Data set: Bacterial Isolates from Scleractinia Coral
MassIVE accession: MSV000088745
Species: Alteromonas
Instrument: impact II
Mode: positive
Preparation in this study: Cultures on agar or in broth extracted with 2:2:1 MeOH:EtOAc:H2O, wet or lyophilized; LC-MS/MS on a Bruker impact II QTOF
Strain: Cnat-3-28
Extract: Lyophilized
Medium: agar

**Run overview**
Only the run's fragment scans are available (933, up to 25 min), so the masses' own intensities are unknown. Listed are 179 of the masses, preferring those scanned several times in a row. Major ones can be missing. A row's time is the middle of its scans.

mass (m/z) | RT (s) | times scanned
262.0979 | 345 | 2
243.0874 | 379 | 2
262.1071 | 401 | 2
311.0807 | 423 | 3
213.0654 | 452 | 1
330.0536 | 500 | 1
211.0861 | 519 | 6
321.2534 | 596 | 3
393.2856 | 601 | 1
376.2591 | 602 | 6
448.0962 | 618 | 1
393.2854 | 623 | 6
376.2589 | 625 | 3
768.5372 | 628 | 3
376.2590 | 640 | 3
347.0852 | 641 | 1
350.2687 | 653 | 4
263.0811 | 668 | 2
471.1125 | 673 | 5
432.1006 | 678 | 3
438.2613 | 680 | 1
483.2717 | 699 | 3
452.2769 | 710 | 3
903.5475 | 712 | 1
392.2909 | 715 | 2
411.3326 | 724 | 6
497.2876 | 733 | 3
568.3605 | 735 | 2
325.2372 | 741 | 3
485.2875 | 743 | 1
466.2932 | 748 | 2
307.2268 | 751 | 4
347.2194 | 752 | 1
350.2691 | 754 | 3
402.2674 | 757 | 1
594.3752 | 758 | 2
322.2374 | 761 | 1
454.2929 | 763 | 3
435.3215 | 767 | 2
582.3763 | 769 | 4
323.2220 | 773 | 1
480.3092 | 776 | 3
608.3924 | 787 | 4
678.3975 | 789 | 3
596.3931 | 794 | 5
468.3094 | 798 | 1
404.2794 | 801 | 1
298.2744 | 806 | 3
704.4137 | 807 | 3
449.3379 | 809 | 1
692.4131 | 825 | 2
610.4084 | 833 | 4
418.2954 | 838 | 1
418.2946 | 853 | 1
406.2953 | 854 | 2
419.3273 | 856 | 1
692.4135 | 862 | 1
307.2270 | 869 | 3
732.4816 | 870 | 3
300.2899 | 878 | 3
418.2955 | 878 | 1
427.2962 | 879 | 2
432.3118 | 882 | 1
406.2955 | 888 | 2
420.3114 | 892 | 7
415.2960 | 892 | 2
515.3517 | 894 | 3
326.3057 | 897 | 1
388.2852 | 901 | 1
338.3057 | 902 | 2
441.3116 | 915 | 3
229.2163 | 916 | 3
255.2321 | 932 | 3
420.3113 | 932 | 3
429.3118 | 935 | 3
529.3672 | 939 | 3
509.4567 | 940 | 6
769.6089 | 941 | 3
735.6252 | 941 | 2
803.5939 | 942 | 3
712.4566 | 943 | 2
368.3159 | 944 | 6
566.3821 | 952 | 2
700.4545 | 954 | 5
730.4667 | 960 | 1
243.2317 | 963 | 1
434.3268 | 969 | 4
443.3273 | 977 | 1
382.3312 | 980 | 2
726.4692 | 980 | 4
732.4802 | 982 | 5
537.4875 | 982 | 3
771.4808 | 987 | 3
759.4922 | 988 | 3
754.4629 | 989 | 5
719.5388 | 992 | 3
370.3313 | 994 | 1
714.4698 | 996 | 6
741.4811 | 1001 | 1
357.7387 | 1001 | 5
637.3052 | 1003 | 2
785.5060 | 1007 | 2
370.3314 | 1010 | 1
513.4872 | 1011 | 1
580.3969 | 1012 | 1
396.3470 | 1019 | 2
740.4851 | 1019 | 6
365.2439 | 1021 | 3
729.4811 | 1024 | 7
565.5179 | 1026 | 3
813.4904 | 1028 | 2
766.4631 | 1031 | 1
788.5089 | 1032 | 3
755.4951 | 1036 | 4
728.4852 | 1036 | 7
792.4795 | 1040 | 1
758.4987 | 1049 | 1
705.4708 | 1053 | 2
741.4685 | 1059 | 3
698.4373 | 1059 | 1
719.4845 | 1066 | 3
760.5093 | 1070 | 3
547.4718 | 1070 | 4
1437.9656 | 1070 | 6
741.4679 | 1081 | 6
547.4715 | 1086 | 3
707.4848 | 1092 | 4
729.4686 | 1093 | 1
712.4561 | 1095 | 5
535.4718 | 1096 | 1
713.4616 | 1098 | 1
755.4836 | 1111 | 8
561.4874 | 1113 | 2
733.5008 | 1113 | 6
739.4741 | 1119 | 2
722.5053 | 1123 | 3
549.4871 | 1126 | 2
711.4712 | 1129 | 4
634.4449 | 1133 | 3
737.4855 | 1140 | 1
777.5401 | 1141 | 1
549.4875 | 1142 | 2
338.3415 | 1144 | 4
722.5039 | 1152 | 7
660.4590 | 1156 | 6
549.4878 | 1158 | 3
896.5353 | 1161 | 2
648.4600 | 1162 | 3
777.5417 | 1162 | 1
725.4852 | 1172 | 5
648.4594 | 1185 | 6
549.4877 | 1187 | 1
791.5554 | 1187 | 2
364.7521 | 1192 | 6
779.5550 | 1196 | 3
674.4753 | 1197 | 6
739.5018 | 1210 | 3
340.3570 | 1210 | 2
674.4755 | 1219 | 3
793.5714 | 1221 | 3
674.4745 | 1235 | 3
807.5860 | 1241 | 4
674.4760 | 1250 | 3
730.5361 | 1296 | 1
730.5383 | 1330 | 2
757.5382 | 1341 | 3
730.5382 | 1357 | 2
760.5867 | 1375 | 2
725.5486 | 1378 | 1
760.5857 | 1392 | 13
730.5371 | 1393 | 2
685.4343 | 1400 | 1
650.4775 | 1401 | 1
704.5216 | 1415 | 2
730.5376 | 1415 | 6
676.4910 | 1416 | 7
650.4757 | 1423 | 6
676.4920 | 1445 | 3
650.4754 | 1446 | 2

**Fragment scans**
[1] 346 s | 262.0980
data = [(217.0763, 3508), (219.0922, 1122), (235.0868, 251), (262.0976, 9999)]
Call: [M+H]+ of C16H11N3O; best candidate, uncertain: 10H-indolo[3,2-b]quinoline-11-carboxamide, NC(=O)c1c2ccccc2nc2c1[nH]c1ccccc12. (p = 0.64).
Annotated peaks:
- m/z 262.0976 C16H12N3O+ precursor
- m/z 235.0868 C15H11N2O+
- m/z 219.0922 C15H11N2+
- m/z 217.0763 C15H9N2+
Possible structures for C16H11N3O [M+H]+ (probability):
- 10H-indolo[3,2-b]quinoline-11-carboxamide, NC(=O)c1c2ccccc2nc2c1[nH]c1ccccc12: 0.64
- something else: 0.36

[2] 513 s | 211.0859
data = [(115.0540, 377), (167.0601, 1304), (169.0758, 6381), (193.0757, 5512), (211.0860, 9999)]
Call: Likely 1-acetyl beta carboline, CC(=O)c1nccc2c1[nH]c1ccccc12 (C13H10N2O, [M+H]+). (p = 0.74).
Annotated peaks:
- m/z 211.0860 C13H11N2O+ precursor
- m/z 193.0757 C13H9N2+
- m/z 169.0758 C11H9N2+
- m/z 167.0601 C11H7N2+
- m/z 115.0540 C9H7+
Possible structures for C13H10N2O [M+H]+ (probability):
- 1-acetyl beta carboline, CC(=O)c1nccc2c1[nH]c1ccccc12: 0.74
- 1-(3H-benzo[e]benzimidazol-2-yl)ethanone, CC(=O)c1nc2c(ccc3ccccc32)[nH]1: 0.05
- something else: 0.21

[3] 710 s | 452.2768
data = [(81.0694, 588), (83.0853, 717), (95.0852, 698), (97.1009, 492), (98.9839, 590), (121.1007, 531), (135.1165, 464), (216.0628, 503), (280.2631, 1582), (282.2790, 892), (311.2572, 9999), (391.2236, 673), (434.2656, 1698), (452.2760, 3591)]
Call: lysophosphatidylethanolamine; LPE 16:1; C21H42NO7P; [M+H]+.
Annotated peaks:
- m/z 452.2760 C21H43NO7P+ precursor
- m/z 434.2656 C21H41NO6P+
- m/z 391.2236 C19H36O6P+
- m/z 311.2572 C19H35O3+
- m/z 282.2790 C18H36NO+
- m/z 280.2631 C18H34NO+
- m/z 216.0628 C5H15NO6P+
- m/z 98.9839 H4O4P+
- m/z 97.1009 C7H13+
- m/z 95.0852 C7H11+
- m/z 83.0853 C6H11+
- m/z 81.0694 C6H9+

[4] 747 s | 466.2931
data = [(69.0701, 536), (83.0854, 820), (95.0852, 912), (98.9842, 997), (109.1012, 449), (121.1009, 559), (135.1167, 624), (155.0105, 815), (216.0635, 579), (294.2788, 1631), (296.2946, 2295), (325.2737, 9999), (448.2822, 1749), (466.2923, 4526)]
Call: [M+H]+ of LPE 17:1, C22H44NO7P (rule-based lipid annotation).
Annotated peaks:
- m/z 466.2923 C22H45NO7P+ precursor
- m/z 448.2822 C22H43NO6P+
- m/z 325.2737 C20H37O3+
- m/z 296.2946 C19H38NO+
- m/z 294.2788 C19H36NO+
- m/z 216.0635 C5H15NO6P+
- m/z 155.0105 C3H8O5P+
- m/z 109.1012 C8H13+
- m/z 98.9842 H4O4P+
- m/z 95.0852 C7H11+
- m/z 83.0854 C6H11+
- m/z 69.0701 C5H9+

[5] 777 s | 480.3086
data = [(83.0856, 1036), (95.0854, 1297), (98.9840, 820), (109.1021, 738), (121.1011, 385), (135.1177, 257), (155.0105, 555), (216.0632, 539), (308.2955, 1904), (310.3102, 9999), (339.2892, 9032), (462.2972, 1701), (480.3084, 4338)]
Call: [M+H]+ of LPE 18:1, C23H46NO7P (rule-based lipid annotation).
Annotated peaks:
- m/z 480.3084 C23H47NO7P+ precursor
- m/z 462.2972 C23H45NO6P+
- m/z 339.2892 C21H39O3+
- m/z 310.3102 C20H40NO+
- m/z 308.2955 C20H38NO+
- m/z 216.0632 C5H15NO6P+
- m/z 155.0105 C3H8O5P+
- m/z 98.9840 H4O4P+
- m/z 95.0854 C7H11+
- m/z 83.0856 C6H11+

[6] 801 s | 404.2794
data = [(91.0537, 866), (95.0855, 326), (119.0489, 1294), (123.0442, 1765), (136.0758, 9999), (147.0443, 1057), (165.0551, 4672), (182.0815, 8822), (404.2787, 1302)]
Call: A weak lead: FA 15:1 amide of tyrosine, C24H37NO4, [M+H]+. (p = 0.63).
Annotated peaks:
- m/z 404.2787 C24H38NO4+ precursor
- m/z 182.0815 C9H12NO3+
- m/z 165.0551 C9H9O3+
- m/z 147.0443 C9H7O2+
- m/z 136.0758 C8H10NO+
- m/z 123.0442 C7H7O2+
- m/z 119.0489 C8H7O+
- m/z 91.0537 C7H7+

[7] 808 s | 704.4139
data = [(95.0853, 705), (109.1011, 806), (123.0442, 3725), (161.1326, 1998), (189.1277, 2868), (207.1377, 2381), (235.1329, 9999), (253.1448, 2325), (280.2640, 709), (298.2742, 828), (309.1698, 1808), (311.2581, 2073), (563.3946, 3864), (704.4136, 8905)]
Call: A weak lead: PE 30:4;O3, C35H62NO11P, [M+H]+. (p = 0.81).
Annotated peaks:
- m/z 704.4136 C35H63NO11P+ precursor
- m/z 563.3946 C33H55O7+
- m/z 311.2581 C19H35O3+
- m/z 309.1698 C17H25O5+
- m/z 298.2742 C18H36NO2+
- m/z 280.2640 C18H34NO+
- m/z 235.1329 C14H19O3+
- m/z 207.1377 C13H19O2+
- m/z 189.1277 C13H17O+
- m/z 161.1326 C12H17+
- m/z 123.0442 C7H7O2+
- m/z 109.1011 C8H13+
- m/z 95.0853 C7H11+

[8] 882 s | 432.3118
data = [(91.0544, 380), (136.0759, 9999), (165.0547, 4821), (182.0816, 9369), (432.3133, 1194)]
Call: Probably FA 17:1 amide of tyrosine, C26H41NO4, as [M+H]+. (p = 0.71).
Annotated peaks:
- m/z 432.3133 C26H42NO4+ precursor
- m/z 182.0816 C9H12NO3+
- m/z 165.0547 C9H9O3+
- m/z 136.0759 C8H10NO+

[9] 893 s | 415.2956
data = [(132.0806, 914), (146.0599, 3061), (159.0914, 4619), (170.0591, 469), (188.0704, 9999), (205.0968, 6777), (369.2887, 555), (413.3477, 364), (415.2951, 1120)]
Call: Putatively Trp-C14:0 (C25H38N2O3, [M+H]+): CCCCCCCCCCCCCC(=O)NC(Cc1c[nH]c2ccccc12)C(=O)O Chain, branch and double-bond positions are not determined.
Annotated peaks:
- m/z 415.2951 C25H39N2O3+ precursor
- m/z 369.2887 C24H37N2O+
- m/z 205.0968 C11H13N2O2+
- m/z 188.0704 C11H10NO2+
- m/z 170.0591 C11H8NO+
- m/z 159.0914 C10H11N2+
- m/z 146.0599 C9H8NO+
- m/z 132.0806 C9H10N+

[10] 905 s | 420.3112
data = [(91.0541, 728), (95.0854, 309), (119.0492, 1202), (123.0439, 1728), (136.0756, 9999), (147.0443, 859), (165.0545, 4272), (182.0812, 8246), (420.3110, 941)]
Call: [M+H]+ of Tyr-C16:0 (C25H41NO4); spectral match. CCCCCCCCCCCCCCCC(=O)NC(Cc1ccc(O)cc1)C(=O)O Chain isomers are possible. Class: Carboxylic acids and derivatives.
Annotated peaks:
- m/z 420.3110 C25H42NO4+ precursor
- m/z 182.0812 C9H12NO3+
- m/z 165.0545 C9H9O3+
- m/z 147.0443 C9H7O2+
- m/z 136.0756 C8H10NO+
- m/z 123.0439 C7H7O2+
- m/z 119.0492 C8H7O+
- m/z 95.0854 C7H11+
- m/z 91.0541 C7H7+

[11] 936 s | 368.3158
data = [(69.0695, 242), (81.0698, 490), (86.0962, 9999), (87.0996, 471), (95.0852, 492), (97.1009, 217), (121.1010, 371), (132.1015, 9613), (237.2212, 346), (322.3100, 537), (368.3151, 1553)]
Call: C22H41NO3, seen as [M+H]+: FA 16:1 amide of leucine. The chain is known only by its carbons and double bonds. (N-acyl amide).
Annotated peaks:
- m/z 368.3151 C22H42NO3+ precursor
- m/z 322.3100 C21H40NO+
- m/z 237.2212 C16H29O+
- m/z 132.1015 C6H14NO2+
- m/z 97.1009 C7H13+
- m/z 95.0852 C7H11+
- m/z 86.0962 C5H12N+
- m/z 81.0698 C6H9+

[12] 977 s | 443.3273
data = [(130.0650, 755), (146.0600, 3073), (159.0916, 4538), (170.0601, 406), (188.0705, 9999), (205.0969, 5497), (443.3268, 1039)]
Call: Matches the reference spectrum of C16:0 N-Acyl Tryptophan. Formula C27H42N2O3, ion [M+H]+, structure CCCCCCCCCCCCCCCC(=O)NC(Cc1c[nH]c2ccccc12)C(=O)O. Chain isomers are possible. (Organic acids and derivatives > Carboxylic acids and derivatives).
Annotated peaks:
- m/z 443.3268 C27H43N2O3+ precursor
- m/z 205.0969 C11H13N2O2+
- m/z 188.0705 C11H10NO2+
- m/z 170.0601 C11H8NO+
- m/z 159.0916 C10H11N2+
- m/z 146.0600 C9H8NO+
- m/z 130.0650 C9H8N+

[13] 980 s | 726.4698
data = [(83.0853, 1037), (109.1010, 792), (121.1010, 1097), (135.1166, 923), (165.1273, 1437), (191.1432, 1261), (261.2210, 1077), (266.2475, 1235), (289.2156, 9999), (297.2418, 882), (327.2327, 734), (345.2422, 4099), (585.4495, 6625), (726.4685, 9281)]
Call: Probably PE 34:5;O, C39H68NO9P, as [M+H]+. (p = 0.77).
Annotated peaks:
- m/z 726.4685 C39H69NO9P+ precursor
- m/z 585.4495 C37H61O5+
- m/z 345.2422 C22H33O3+
- m/z 327.2327 C22H31O2+
- m/z 297.2418 C18H33O3+
- m/z 289.2156 C19H29O2+
- m/z 266.2475 C17H32NO+
- m/z 261.2210 C18H29O+
- m/z 191.1432 C13H19O+
- m/z 165.1273 C11H17O+
- m/z 109.1010 C8H13+
- m/z 83.0853 C6H11+

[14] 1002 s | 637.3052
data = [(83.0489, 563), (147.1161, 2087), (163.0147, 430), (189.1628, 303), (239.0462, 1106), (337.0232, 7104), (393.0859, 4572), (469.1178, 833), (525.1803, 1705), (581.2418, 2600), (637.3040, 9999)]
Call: [M+H]+ of C33H50O8P2; best candidate, uncertain: CC(C)(C)c1ccc(OP2(=O)OCC3(CO2)COP(=O)(Oc2ccc(C(C)(C)C)cc2C(C)(C)C)OC3)c(C(C)(C)C)c1. (p = 0.64).
Annotated peaks:
- m/z 637.3040 C33H51O8P2+ precursor
- m/z 581.2418 C29H43O8P2+
- m/z 525.1803 C25H35O8P2+
- m/z 469.1178 C21H27O8P2+
- m/z 393.0859 C15H23O8P2+
- m/z 337.0232 C11H15O8P2+
- m/z 239.0462 C11H12O4P+
- m/z 189.1628 C14H21+
- m/z 163.0147 C5H8O4P+
- m/z 147.1161 C11H15+
- m/z 83.0489 C5H7O+
Possible structures for C33H50O8P2 [M+H]+ (probability):
- CC(C)(C)c1ccc(OP2(=O)OCC3(CO2)COP(=O)(Oc2ccc(C(C)(C)C)cc2C(C)(C)C)OC3)c(C(C)(C)C)c1: 0.64
- something else: 0.36

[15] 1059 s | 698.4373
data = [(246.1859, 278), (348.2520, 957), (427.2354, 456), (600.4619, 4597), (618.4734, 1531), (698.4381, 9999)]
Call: A weak lead: PS O-29:2, C35H66NO9P, [M+Na]+. (p = 0.53).
Annotated peaks:
- m/z 698.4381 C35H66NNaO9P+ precursor
- m/z 618.4734 C35H65NNaO6+
- m/z 600.4619 C35H63NNaO5+
- m/z 246.1859 C16H24NO+

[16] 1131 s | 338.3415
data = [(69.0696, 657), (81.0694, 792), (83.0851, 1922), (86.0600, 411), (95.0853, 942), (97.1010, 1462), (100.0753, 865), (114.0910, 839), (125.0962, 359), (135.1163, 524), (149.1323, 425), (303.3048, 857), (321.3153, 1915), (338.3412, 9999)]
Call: Tentative: FA 22:1 amide (C22H43NO, [M+H]+). The chain is known only by its carbons and double bonds. Compound class: fatty acid amide.
Annotated peaks:
- m/z 338.3412 C22H44NO+ precursor
- m/z 321.3153 C22H41O+
- m/z 303.3048 C22H39+
- m/z 149.1323 C11H17+
- m/z 114.0910 C6H12NO+
- m/z 100.0753 C5H10NO+
- m/z 97.1010 C7H13+
- m/z 95.0853 C7H11+
- m/z 83.0851 C6H11+
- m/z 81.0694 C6H9+
- m/z 69.0696 C5H9+

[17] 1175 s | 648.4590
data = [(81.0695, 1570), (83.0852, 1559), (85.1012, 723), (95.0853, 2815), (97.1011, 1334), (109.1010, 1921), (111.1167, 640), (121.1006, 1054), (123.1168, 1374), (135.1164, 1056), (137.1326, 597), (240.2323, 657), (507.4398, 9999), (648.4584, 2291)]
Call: [M+H]+ of PE 29:1, C34H66NO8P (rule-based lipid annotation). Only the total of carbons and double bonds is known.
Annotated peaks:
- m/z 648.4584 C34H67NO8P+ precursor
- m/z 507.4398 C32H59O4+
- m/z 240.2323 C15H30NO+
- m/z 137.1326 C10H17+
- m/z 123.1168 C9H15+
- m/z 111.1167 C8H15+
- m/z 109.1010 C8H13+
- m/z 97.1011 C7H13+
- m/z 95.0853 C7H11+
- m/z 85.1012 C6H13+
- m/z 83.0852 C6H11+
- m/z 81.0695 C6H9+

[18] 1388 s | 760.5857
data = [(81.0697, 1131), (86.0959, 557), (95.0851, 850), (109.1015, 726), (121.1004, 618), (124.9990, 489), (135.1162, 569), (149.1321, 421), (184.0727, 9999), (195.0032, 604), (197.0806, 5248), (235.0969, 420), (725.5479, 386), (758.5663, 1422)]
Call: Lipid: PC 34:1 (C42H82NO8P, [M+H]+). Only the total of carbons and double bonds is known.
Annotated peaks:
- m/z 235.0969 C13H15O4+
- m/z 197.0806 C10H13O4+
- m/z 184.0727 C5H15NO4P+
- m/z 149.1321 C11H17+
- m/z 124.9990 C2H6O4P+
- m/z 109.1015 C8H13+
- m/z 95.0851 C7H11+
- m/z 86.0959 C5H12N+
- m/z 81.0697 C6H9+

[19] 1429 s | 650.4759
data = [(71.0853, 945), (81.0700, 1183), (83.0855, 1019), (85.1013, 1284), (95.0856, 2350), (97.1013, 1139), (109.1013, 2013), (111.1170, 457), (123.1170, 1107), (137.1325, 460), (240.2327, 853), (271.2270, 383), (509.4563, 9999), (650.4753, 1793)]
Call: [M+H]+ of PE 29:0, C34H68NO8P (rule-based lipid annotation). Only the total of carbons and double bonds is known.
Annotated peaks:
- m/z 650.4753 C34H69NO8P+ precursor
- m/z 509.4563 C32H61O4+
- m/z 240.2327 C15H30NO+
- m/z 137.1325 C10H17+
- m/z 123.1170 C9H15+
- m/z 111.1170 C8H15+
- m/z 109.1013 C8H13+
- m/z 97.1013 C7H13+
- m/z 95.0856 C7H11+
- m/z 85.1013 C6H13+
- m/z 83.0855 C6H11+
- m/z 81.0700 C6H9+
- m/z 71.0853 C5H11+

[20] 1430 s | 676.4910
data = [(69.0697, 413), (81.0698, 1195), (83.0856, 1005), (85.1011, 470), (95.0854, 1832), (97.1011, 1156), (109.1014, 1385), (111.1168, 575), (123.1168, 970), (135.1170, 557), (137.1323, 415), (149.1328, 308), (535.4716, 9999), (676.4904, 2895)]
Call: Level 3: PE 31:1 | C36H70NO8P | [M+H]+. Sum composition; the individual chains are not resolved.
Annotated peaks:
- m/z 676.4904 C36H71NO8P+ precursor
- m/z 535.4716 C34H63O4+
- m/z 137.1323 C10H17+
- m/z 123.1168 C9H15+
- m/z 111.1168 C8H15+
- m/z 109.1014 C8H13+
- m/z 97.1011 C7H13+
- m/z 95.0854 C7H11+
- m/z 85.1011 C6H13+
- m/z 83.0856 C6H11+
- m/z 81.0698 C6H9+
- m/z 69.0697 C5H9+

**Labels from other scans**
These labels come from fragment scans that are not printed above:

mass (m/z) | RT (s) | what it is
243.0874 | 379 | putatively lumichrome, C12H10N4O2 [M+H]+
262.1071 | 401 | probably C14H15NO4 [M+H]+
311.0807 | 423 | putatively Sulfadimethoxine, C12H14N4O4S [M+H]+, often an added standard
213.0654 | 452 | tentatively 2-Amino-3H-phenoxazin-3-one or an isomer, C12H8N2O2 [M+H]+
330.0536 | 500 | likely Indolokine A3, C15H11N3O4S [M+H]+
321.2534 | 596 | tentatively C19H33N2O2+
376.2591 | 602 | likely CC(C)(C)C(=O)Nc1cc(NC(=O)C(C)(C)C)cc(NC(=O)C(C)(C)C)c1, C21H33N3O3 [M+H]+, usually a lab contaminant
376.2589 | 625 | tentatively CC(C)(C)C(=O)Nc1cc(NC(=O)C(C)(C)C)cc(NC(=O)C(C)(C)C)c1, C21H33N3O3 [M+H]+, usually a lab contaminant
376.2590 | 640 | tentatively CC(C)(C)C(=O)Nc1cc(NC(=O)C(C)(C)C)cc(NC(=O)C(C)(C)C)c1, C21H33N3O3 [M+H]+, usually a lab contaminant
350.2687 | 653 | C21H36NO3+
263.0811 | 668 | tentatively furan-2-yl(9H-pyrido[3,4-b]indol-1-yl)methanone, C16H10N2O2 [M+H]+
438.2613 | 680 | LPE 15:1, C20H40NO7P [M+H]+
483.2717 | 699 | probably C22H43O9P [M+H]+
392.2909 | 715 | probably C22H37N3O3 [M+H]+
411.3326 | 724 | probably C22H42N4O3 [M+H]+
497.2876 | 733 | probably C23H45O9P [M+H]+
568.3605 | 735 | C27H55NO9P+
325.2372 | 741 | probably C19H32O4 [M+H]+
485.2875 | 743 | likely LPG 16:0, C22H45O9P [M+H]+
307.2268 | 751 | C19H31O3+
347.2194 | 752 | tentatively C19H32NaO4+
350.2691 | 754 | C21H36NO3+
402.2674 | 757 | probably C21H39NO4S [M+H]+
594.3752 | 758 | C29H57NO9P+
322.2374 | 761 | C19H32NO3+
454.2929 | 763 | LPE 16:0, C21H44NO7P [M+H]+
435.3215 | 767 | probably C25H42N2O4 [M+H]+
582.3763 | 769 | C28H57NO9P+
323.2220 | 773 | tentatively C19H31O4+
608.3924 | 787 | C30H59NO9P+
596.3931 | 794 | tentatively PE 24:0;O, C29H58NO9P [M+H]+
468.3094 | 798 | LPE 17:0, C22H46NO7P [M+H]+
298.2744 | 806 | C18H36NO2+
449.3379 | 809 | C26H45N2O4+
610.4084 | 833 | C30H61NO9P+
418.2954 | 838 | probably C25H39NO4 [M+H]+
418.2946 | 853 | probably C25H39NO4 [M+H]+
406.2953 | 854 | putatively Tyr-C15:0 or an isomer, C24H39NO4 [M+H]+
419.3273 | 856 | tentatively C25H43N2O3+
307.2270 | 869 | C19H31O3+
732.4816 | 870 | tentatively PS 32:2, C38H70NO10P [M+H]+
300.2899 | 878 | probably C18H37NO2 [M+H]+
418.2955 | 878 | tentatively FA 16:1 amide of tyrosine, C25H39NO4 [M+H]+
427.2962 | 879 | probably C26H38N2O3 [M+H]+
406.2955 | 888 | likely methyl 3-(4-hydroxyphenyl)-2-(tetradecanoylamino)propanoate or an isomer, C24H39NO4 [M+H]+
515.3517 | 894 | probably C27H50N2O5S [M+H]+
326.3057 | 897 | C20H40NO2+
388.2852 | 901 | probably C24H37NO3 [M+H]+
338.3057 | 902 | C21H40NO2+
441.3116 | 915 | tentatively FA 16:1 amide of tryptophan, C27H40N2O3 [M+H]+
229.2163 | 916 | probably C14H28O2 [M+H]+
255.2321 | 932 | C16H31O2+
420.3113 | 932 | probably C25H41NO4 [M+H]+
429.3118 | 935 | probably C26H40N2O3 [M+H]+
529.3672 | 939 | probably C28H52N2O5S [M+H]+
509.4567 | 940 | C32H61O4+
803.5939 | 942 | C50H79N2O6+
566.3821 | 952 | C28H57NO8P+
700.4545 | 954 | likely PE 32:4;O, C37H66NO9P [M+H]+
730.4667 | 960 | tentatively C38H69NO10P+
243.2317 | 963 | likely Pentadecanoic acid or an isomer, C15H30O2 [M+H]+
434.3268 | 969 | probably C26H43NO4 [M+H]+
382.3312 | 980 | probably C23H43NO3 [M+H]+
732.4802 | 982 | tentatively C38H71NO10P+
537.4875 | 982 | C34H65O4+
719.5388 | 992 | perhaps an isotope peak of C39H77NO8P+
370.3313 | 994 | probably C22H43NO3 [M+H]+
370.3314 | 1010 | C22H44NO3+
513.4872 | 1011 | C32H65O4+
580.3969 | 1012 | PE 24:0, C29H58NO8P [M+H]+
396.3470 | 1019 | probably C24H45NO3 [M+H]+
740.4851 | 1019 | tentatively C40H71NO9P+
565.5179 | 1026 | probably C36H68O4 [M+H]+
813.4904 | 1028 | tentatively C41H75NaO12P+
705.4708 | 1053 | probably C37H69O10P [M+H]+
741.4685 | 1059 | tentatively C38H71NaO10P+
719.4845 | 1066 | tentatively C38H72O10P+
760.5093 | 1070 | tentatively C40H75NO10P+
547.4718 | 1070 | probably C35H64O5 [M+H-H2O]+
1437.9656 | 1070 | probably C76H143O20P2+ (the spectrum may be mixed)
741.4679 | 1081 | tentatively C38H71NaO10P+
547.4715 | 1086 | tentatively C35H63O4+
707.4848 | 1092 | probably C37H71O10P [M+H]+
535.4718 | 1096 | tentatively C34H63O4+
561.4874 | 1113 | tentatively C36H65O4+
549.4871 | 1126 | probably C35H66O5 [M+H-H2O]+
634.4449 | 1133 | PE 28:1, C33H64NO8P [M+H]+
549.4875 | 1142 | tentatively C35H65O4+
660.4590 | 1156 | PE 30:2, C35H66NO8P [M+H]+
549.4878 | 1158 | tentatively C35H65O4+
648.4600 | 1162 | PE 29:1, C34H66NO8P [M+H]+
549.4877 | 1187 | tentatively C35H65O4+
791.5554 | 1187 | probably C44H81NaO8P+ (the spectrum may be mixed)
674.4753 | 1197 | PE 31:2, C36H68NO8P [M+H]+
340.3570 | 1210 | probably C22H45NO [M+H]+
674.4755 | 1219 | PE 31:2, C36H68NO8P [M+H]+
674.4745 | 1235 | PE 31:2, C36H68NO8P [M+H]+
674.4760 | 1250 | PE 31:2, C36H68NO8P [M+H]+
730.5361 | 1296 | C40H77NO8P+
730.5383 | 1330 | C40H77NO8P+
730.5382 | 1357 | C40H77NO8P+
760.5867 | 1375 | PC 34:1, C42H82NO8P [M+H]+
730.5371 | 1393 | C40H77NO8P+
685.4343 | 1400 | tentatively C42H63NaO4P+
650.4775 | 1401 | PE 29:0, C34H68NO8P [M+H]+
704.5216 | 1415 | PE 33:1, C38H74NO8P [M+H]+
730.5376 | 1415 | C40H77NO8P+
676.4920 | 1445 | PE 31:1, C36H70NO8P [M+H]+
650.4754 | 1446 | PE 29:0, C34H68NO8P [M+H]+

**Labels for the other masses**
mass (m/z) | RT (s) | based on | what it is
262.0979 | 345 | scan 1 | tentatively 10H-indolo[3,2-b]quinoline-11-carboxamide, C16H11N3O [M+H]+
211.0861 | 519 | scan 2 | likely 1-acetyl beta carboline, C13H10N2O [M+H]+
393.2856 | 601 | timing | probably [M+NH4]+ of the molecule that gives 376.2591 (C21H33N3O3), usually a lab contaminant
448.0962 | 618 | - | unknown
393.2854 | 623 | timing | probably [M+NH4]+ of the molecule that gives 376.2589 (C21H33N3O3), usually a lab contaminant
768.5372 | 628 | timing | probably [2M+NH4]+ of the molecule that gives 376.2589 (C21H33N3O3), usually a lab contaminant
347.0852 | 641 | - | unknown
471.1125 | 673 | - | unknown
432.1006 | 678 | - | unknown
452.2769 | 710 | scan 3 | LPE 16:1, C21H42NO7P [M+H]+
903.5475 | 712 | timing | probably [2M+H]+ of the molecule that gives 452.2769 (LPE 16:1)
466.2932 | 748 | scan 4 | LPE 17:1, C22H44NO7P [M+H]+
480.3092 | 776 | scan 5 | LPE 18:1, C23H46NO7P [M+H]+
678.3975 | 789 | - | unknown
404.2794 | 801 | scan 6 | tentatively FA 15:1 amide of tyrosine, C24H37NO4 [M+H]+
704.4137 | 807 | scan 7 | tentatively PE 30:4;O3, C35H62NO11P [M+H]+
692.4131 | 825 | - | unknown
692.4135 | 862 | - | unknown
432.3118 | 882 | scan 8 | likely FA 17:1 amide of tyrosine, C26H41NO4 [M+H]+
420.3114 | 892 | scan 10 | putatively Tyr-C16:0 or an isomer, C25H41NO4 [M+H]+
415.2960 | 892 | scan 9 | putatively Trp-C14:0 or an isomer, C25H38N2O3 [M+H]+
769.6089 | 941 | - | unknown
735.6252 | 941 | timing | probably [2M+H]+ of the molecule that gives 368.3159 (putatively FA 16:1 amide of leucine)
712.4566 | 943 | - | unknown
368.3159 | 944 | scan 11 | putatively FA 16:1 amide of leucine, C22H41NO3 [M+H]+
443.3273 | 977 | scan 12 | putatively C16:0 N-Acyl Tryptophan or an isomer, C27H42N2O3 [M+H]+
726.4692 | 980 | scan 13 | likely PE 34:5;O, C39H68NO9P [M+H]+
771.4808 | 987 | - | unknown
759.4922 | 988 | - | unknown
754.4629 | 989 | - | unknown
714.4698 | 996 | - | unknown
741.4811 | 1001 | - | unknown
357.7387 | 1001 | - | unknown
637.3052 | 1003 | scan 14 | tentatively CC(C)(C)c1ccc(OP2(=O)OCC3(CO2)COP(=O)(Oc2ccc(C(C)(C)C)cc2C(C)(C)C)OC3)c(C(C)(C)C)c1, C33H50O8P2 [M+H]+, usually a lab contaminant
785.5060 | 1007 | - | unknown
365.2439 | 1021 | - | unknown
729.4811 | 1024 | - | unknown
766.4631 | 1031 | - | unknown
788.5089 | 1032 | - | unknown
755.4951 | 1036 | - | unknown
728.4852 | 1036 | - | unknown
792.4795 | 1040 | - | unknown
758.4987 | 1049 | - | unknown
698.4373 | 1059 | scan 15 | tentatively PS O-29:2, C35H66NO9P [M+Na]+
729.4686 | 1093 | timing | probably [M+Na]+ of the molecule that gives 707.4848 (C37H71O10P)
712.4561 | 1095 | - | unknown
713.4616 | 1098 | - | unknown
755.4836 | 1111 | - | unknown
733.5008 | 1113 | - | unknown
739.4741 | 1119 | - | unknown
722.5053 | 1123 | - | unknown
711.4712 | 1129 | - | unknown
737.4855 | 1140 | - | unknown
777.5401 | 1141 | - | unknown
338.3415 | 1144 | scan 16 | tentatively FA 22:1 amide or an isomer, C22H43NO [M+H]+, usually a lab contaminant
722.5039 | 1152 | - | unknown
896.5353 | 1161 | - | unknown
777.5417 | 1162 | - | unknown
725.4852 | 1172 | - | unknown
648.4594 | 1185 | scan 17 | PE 29:1, C34H66NO8P [M+H]+
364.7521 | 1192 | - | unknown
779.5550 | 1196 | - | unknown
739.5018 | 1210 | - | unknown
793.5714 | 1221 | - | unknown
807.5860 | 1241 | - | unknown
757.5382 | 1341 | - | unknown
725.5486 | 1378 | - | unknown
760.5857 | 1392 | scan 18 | PC 34:1, C42H82NO8P [M+H]+
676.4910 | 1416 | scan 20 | PE 31:1, C36H70NO8P [M+H]+
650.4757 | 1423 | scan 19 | PE 29:0, C34H68NO8P [M+H]+

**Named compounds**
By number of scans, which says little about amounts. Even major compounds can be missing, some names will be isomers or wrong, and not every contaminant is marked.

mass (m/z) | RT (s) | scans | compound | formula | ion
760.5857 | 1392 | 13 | PC 34:1 | C42H82NO8P | [M+H]+
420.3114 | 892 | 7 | putatively Tyr-C16:0 or an isomer | C25H41NO4 | [M+H]+
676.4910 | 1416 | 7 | PE 31:1 | C36H70NO8P | [M+H]+
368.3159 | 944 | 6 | putatively FA 16:1 amide of leucine | C22H41NO3 | [M+H]+
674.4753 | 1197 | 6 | PE 31:2 | C36H68NO8P | [M+H]+
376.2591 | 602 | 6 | likely CC(C)(C)C(=O)Nc1cc(NC(=O)C(C)(C)C)cc(NC(=O)C(C)(C)C)c1, usually a lab contaminant | C21H33N3O3 | [M+H]+
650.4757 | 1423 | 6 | PE 29:0 | C34H68NO8P | [M+H]+
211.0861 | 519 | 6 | likely 1-acetyl beta carboline | C13H10N2O | [M+H]+
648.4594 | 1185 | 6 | PE 29:1 | C34H66NO8P | [M+H]+
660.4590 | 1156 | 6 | PE 30:2 | C35H66NO8P | [M+H]+
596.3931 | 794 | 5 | tentatively PE 24:0;O | C29H58NO9P | [M+H]+
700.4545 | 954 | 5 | likely PE 32:4;O | C37H66NO9P | [M+H]+
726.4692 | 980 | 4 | likely PE 34:5;O | C39H68NO9P | [M+H]+
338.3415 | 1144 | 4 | tentatively FA 22:1 amide or an isomer, usually a lab contaminant | C22H43NO | [M+H]+
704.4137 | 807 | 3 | tentatively PE 30:4;O3 | C35H62NO11P | [M+H]+
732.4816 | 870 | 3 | tentatively PS 32:2 | C38H70NO10P | [M+H]+
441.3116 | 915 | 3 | tentatively FA 16:1 amide of tryptophan | C27H40N2O3 | [M+H]+
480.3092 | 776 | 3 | LPE 18:1 | C23H46NO7P | [M+H]+
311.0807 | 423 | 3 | putatively Sulfadimethoxine, often an added standard | C12H14N4O4S | [M+H]+
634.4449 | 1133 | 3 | PE 28:1 | C33H64NO8P | [M+H]+
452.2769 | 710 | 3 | LPE 16:1 | C21H42NO7P | [M+H]+
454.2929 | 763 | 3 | LPE 16:0 | C21H44NO7P | [M+H]+
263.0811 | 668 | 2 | tentatively furan-2-yl(9H-pyrido[3,4-b]indol-1-yl)methanone | C16H10N2O2 | [M+H]+
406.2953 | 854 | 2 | putatively Tyr-C15:0 or an isomer | C24H39NO4 | [M+H]+
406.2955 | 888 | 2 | likely methyl 3-(4-hydroxyphenyl)-2-(tetradecanoylamino)propanoate or an isomer | C24H39NO4 | [M+H]+
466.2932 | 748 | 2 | LPE 17:1 | C22H44NO7P | [M+H]+
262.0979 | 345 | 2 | tentatively 10H-indolo[3,2-b]quinoline-11-carboxamide | C16H11N3O | [M+H]+
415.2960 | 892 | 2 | putatively Trp-C14:0 or an isomer | C25H38N2O3 | [M+H]+
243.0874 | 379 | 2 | putatively lumichrome | C12H10N4O2 | [M+H]+
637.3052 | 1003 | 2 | tentatively CC(C)(C)c1ccc(OP2(=O)OCC3(CO2)COP(=O)(Oc2ccc(C(C)(C)C)cc2C(C)(C)C)OC3)c(C(C)(C)C)c1, usually a lab contaminant | C33H50O8P2 | [M+H]+
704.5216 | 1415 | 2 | PE 33:1 | C38H74NO8P | [M+H]+
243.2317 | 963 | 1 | likely Pentadecanoic acid or an isomer | C15H30O2 | [M+H]+
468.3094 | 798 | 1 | LPE 17:0 | C22H46NO7P | [M+H]+
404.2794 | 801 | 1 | tentatively FA 15:1 amide of tyrosine | C24H37NO4 | [M+H]+
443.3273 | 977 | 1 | putatively C16:0 N-Acyl Tryptophan or an isomer | C27H42N2O3 | [M+H]+
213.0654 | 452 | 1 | tentatively 2-Amino-3H-phenoxazin-3-one or an isomer | C12H8N2O2 | [M+H]+
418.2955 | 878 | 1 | tentatively FA 16:1 amide of tyrosine | C25H39NO4 | [M+H]+
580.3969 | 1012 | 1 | PE 24:0 | C29H58NO8P | [M+H]+
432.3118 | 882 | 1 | likely FA 17:1 amide of tyrosine | C26H41NO4 | [M+H]+
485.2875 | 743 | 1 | likely LPG 16:0 | C22H45O9P | [M+H]+
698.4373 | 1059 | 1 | tentatively PS O-29:2 | C35H66NO9P | [M+Na]+
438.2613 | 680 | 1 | LPE 15:1 | C20H40NO7P | [M+H]+
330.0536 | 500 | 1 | likely Indolokine A3 | C15H11N3O4S | [M+H]+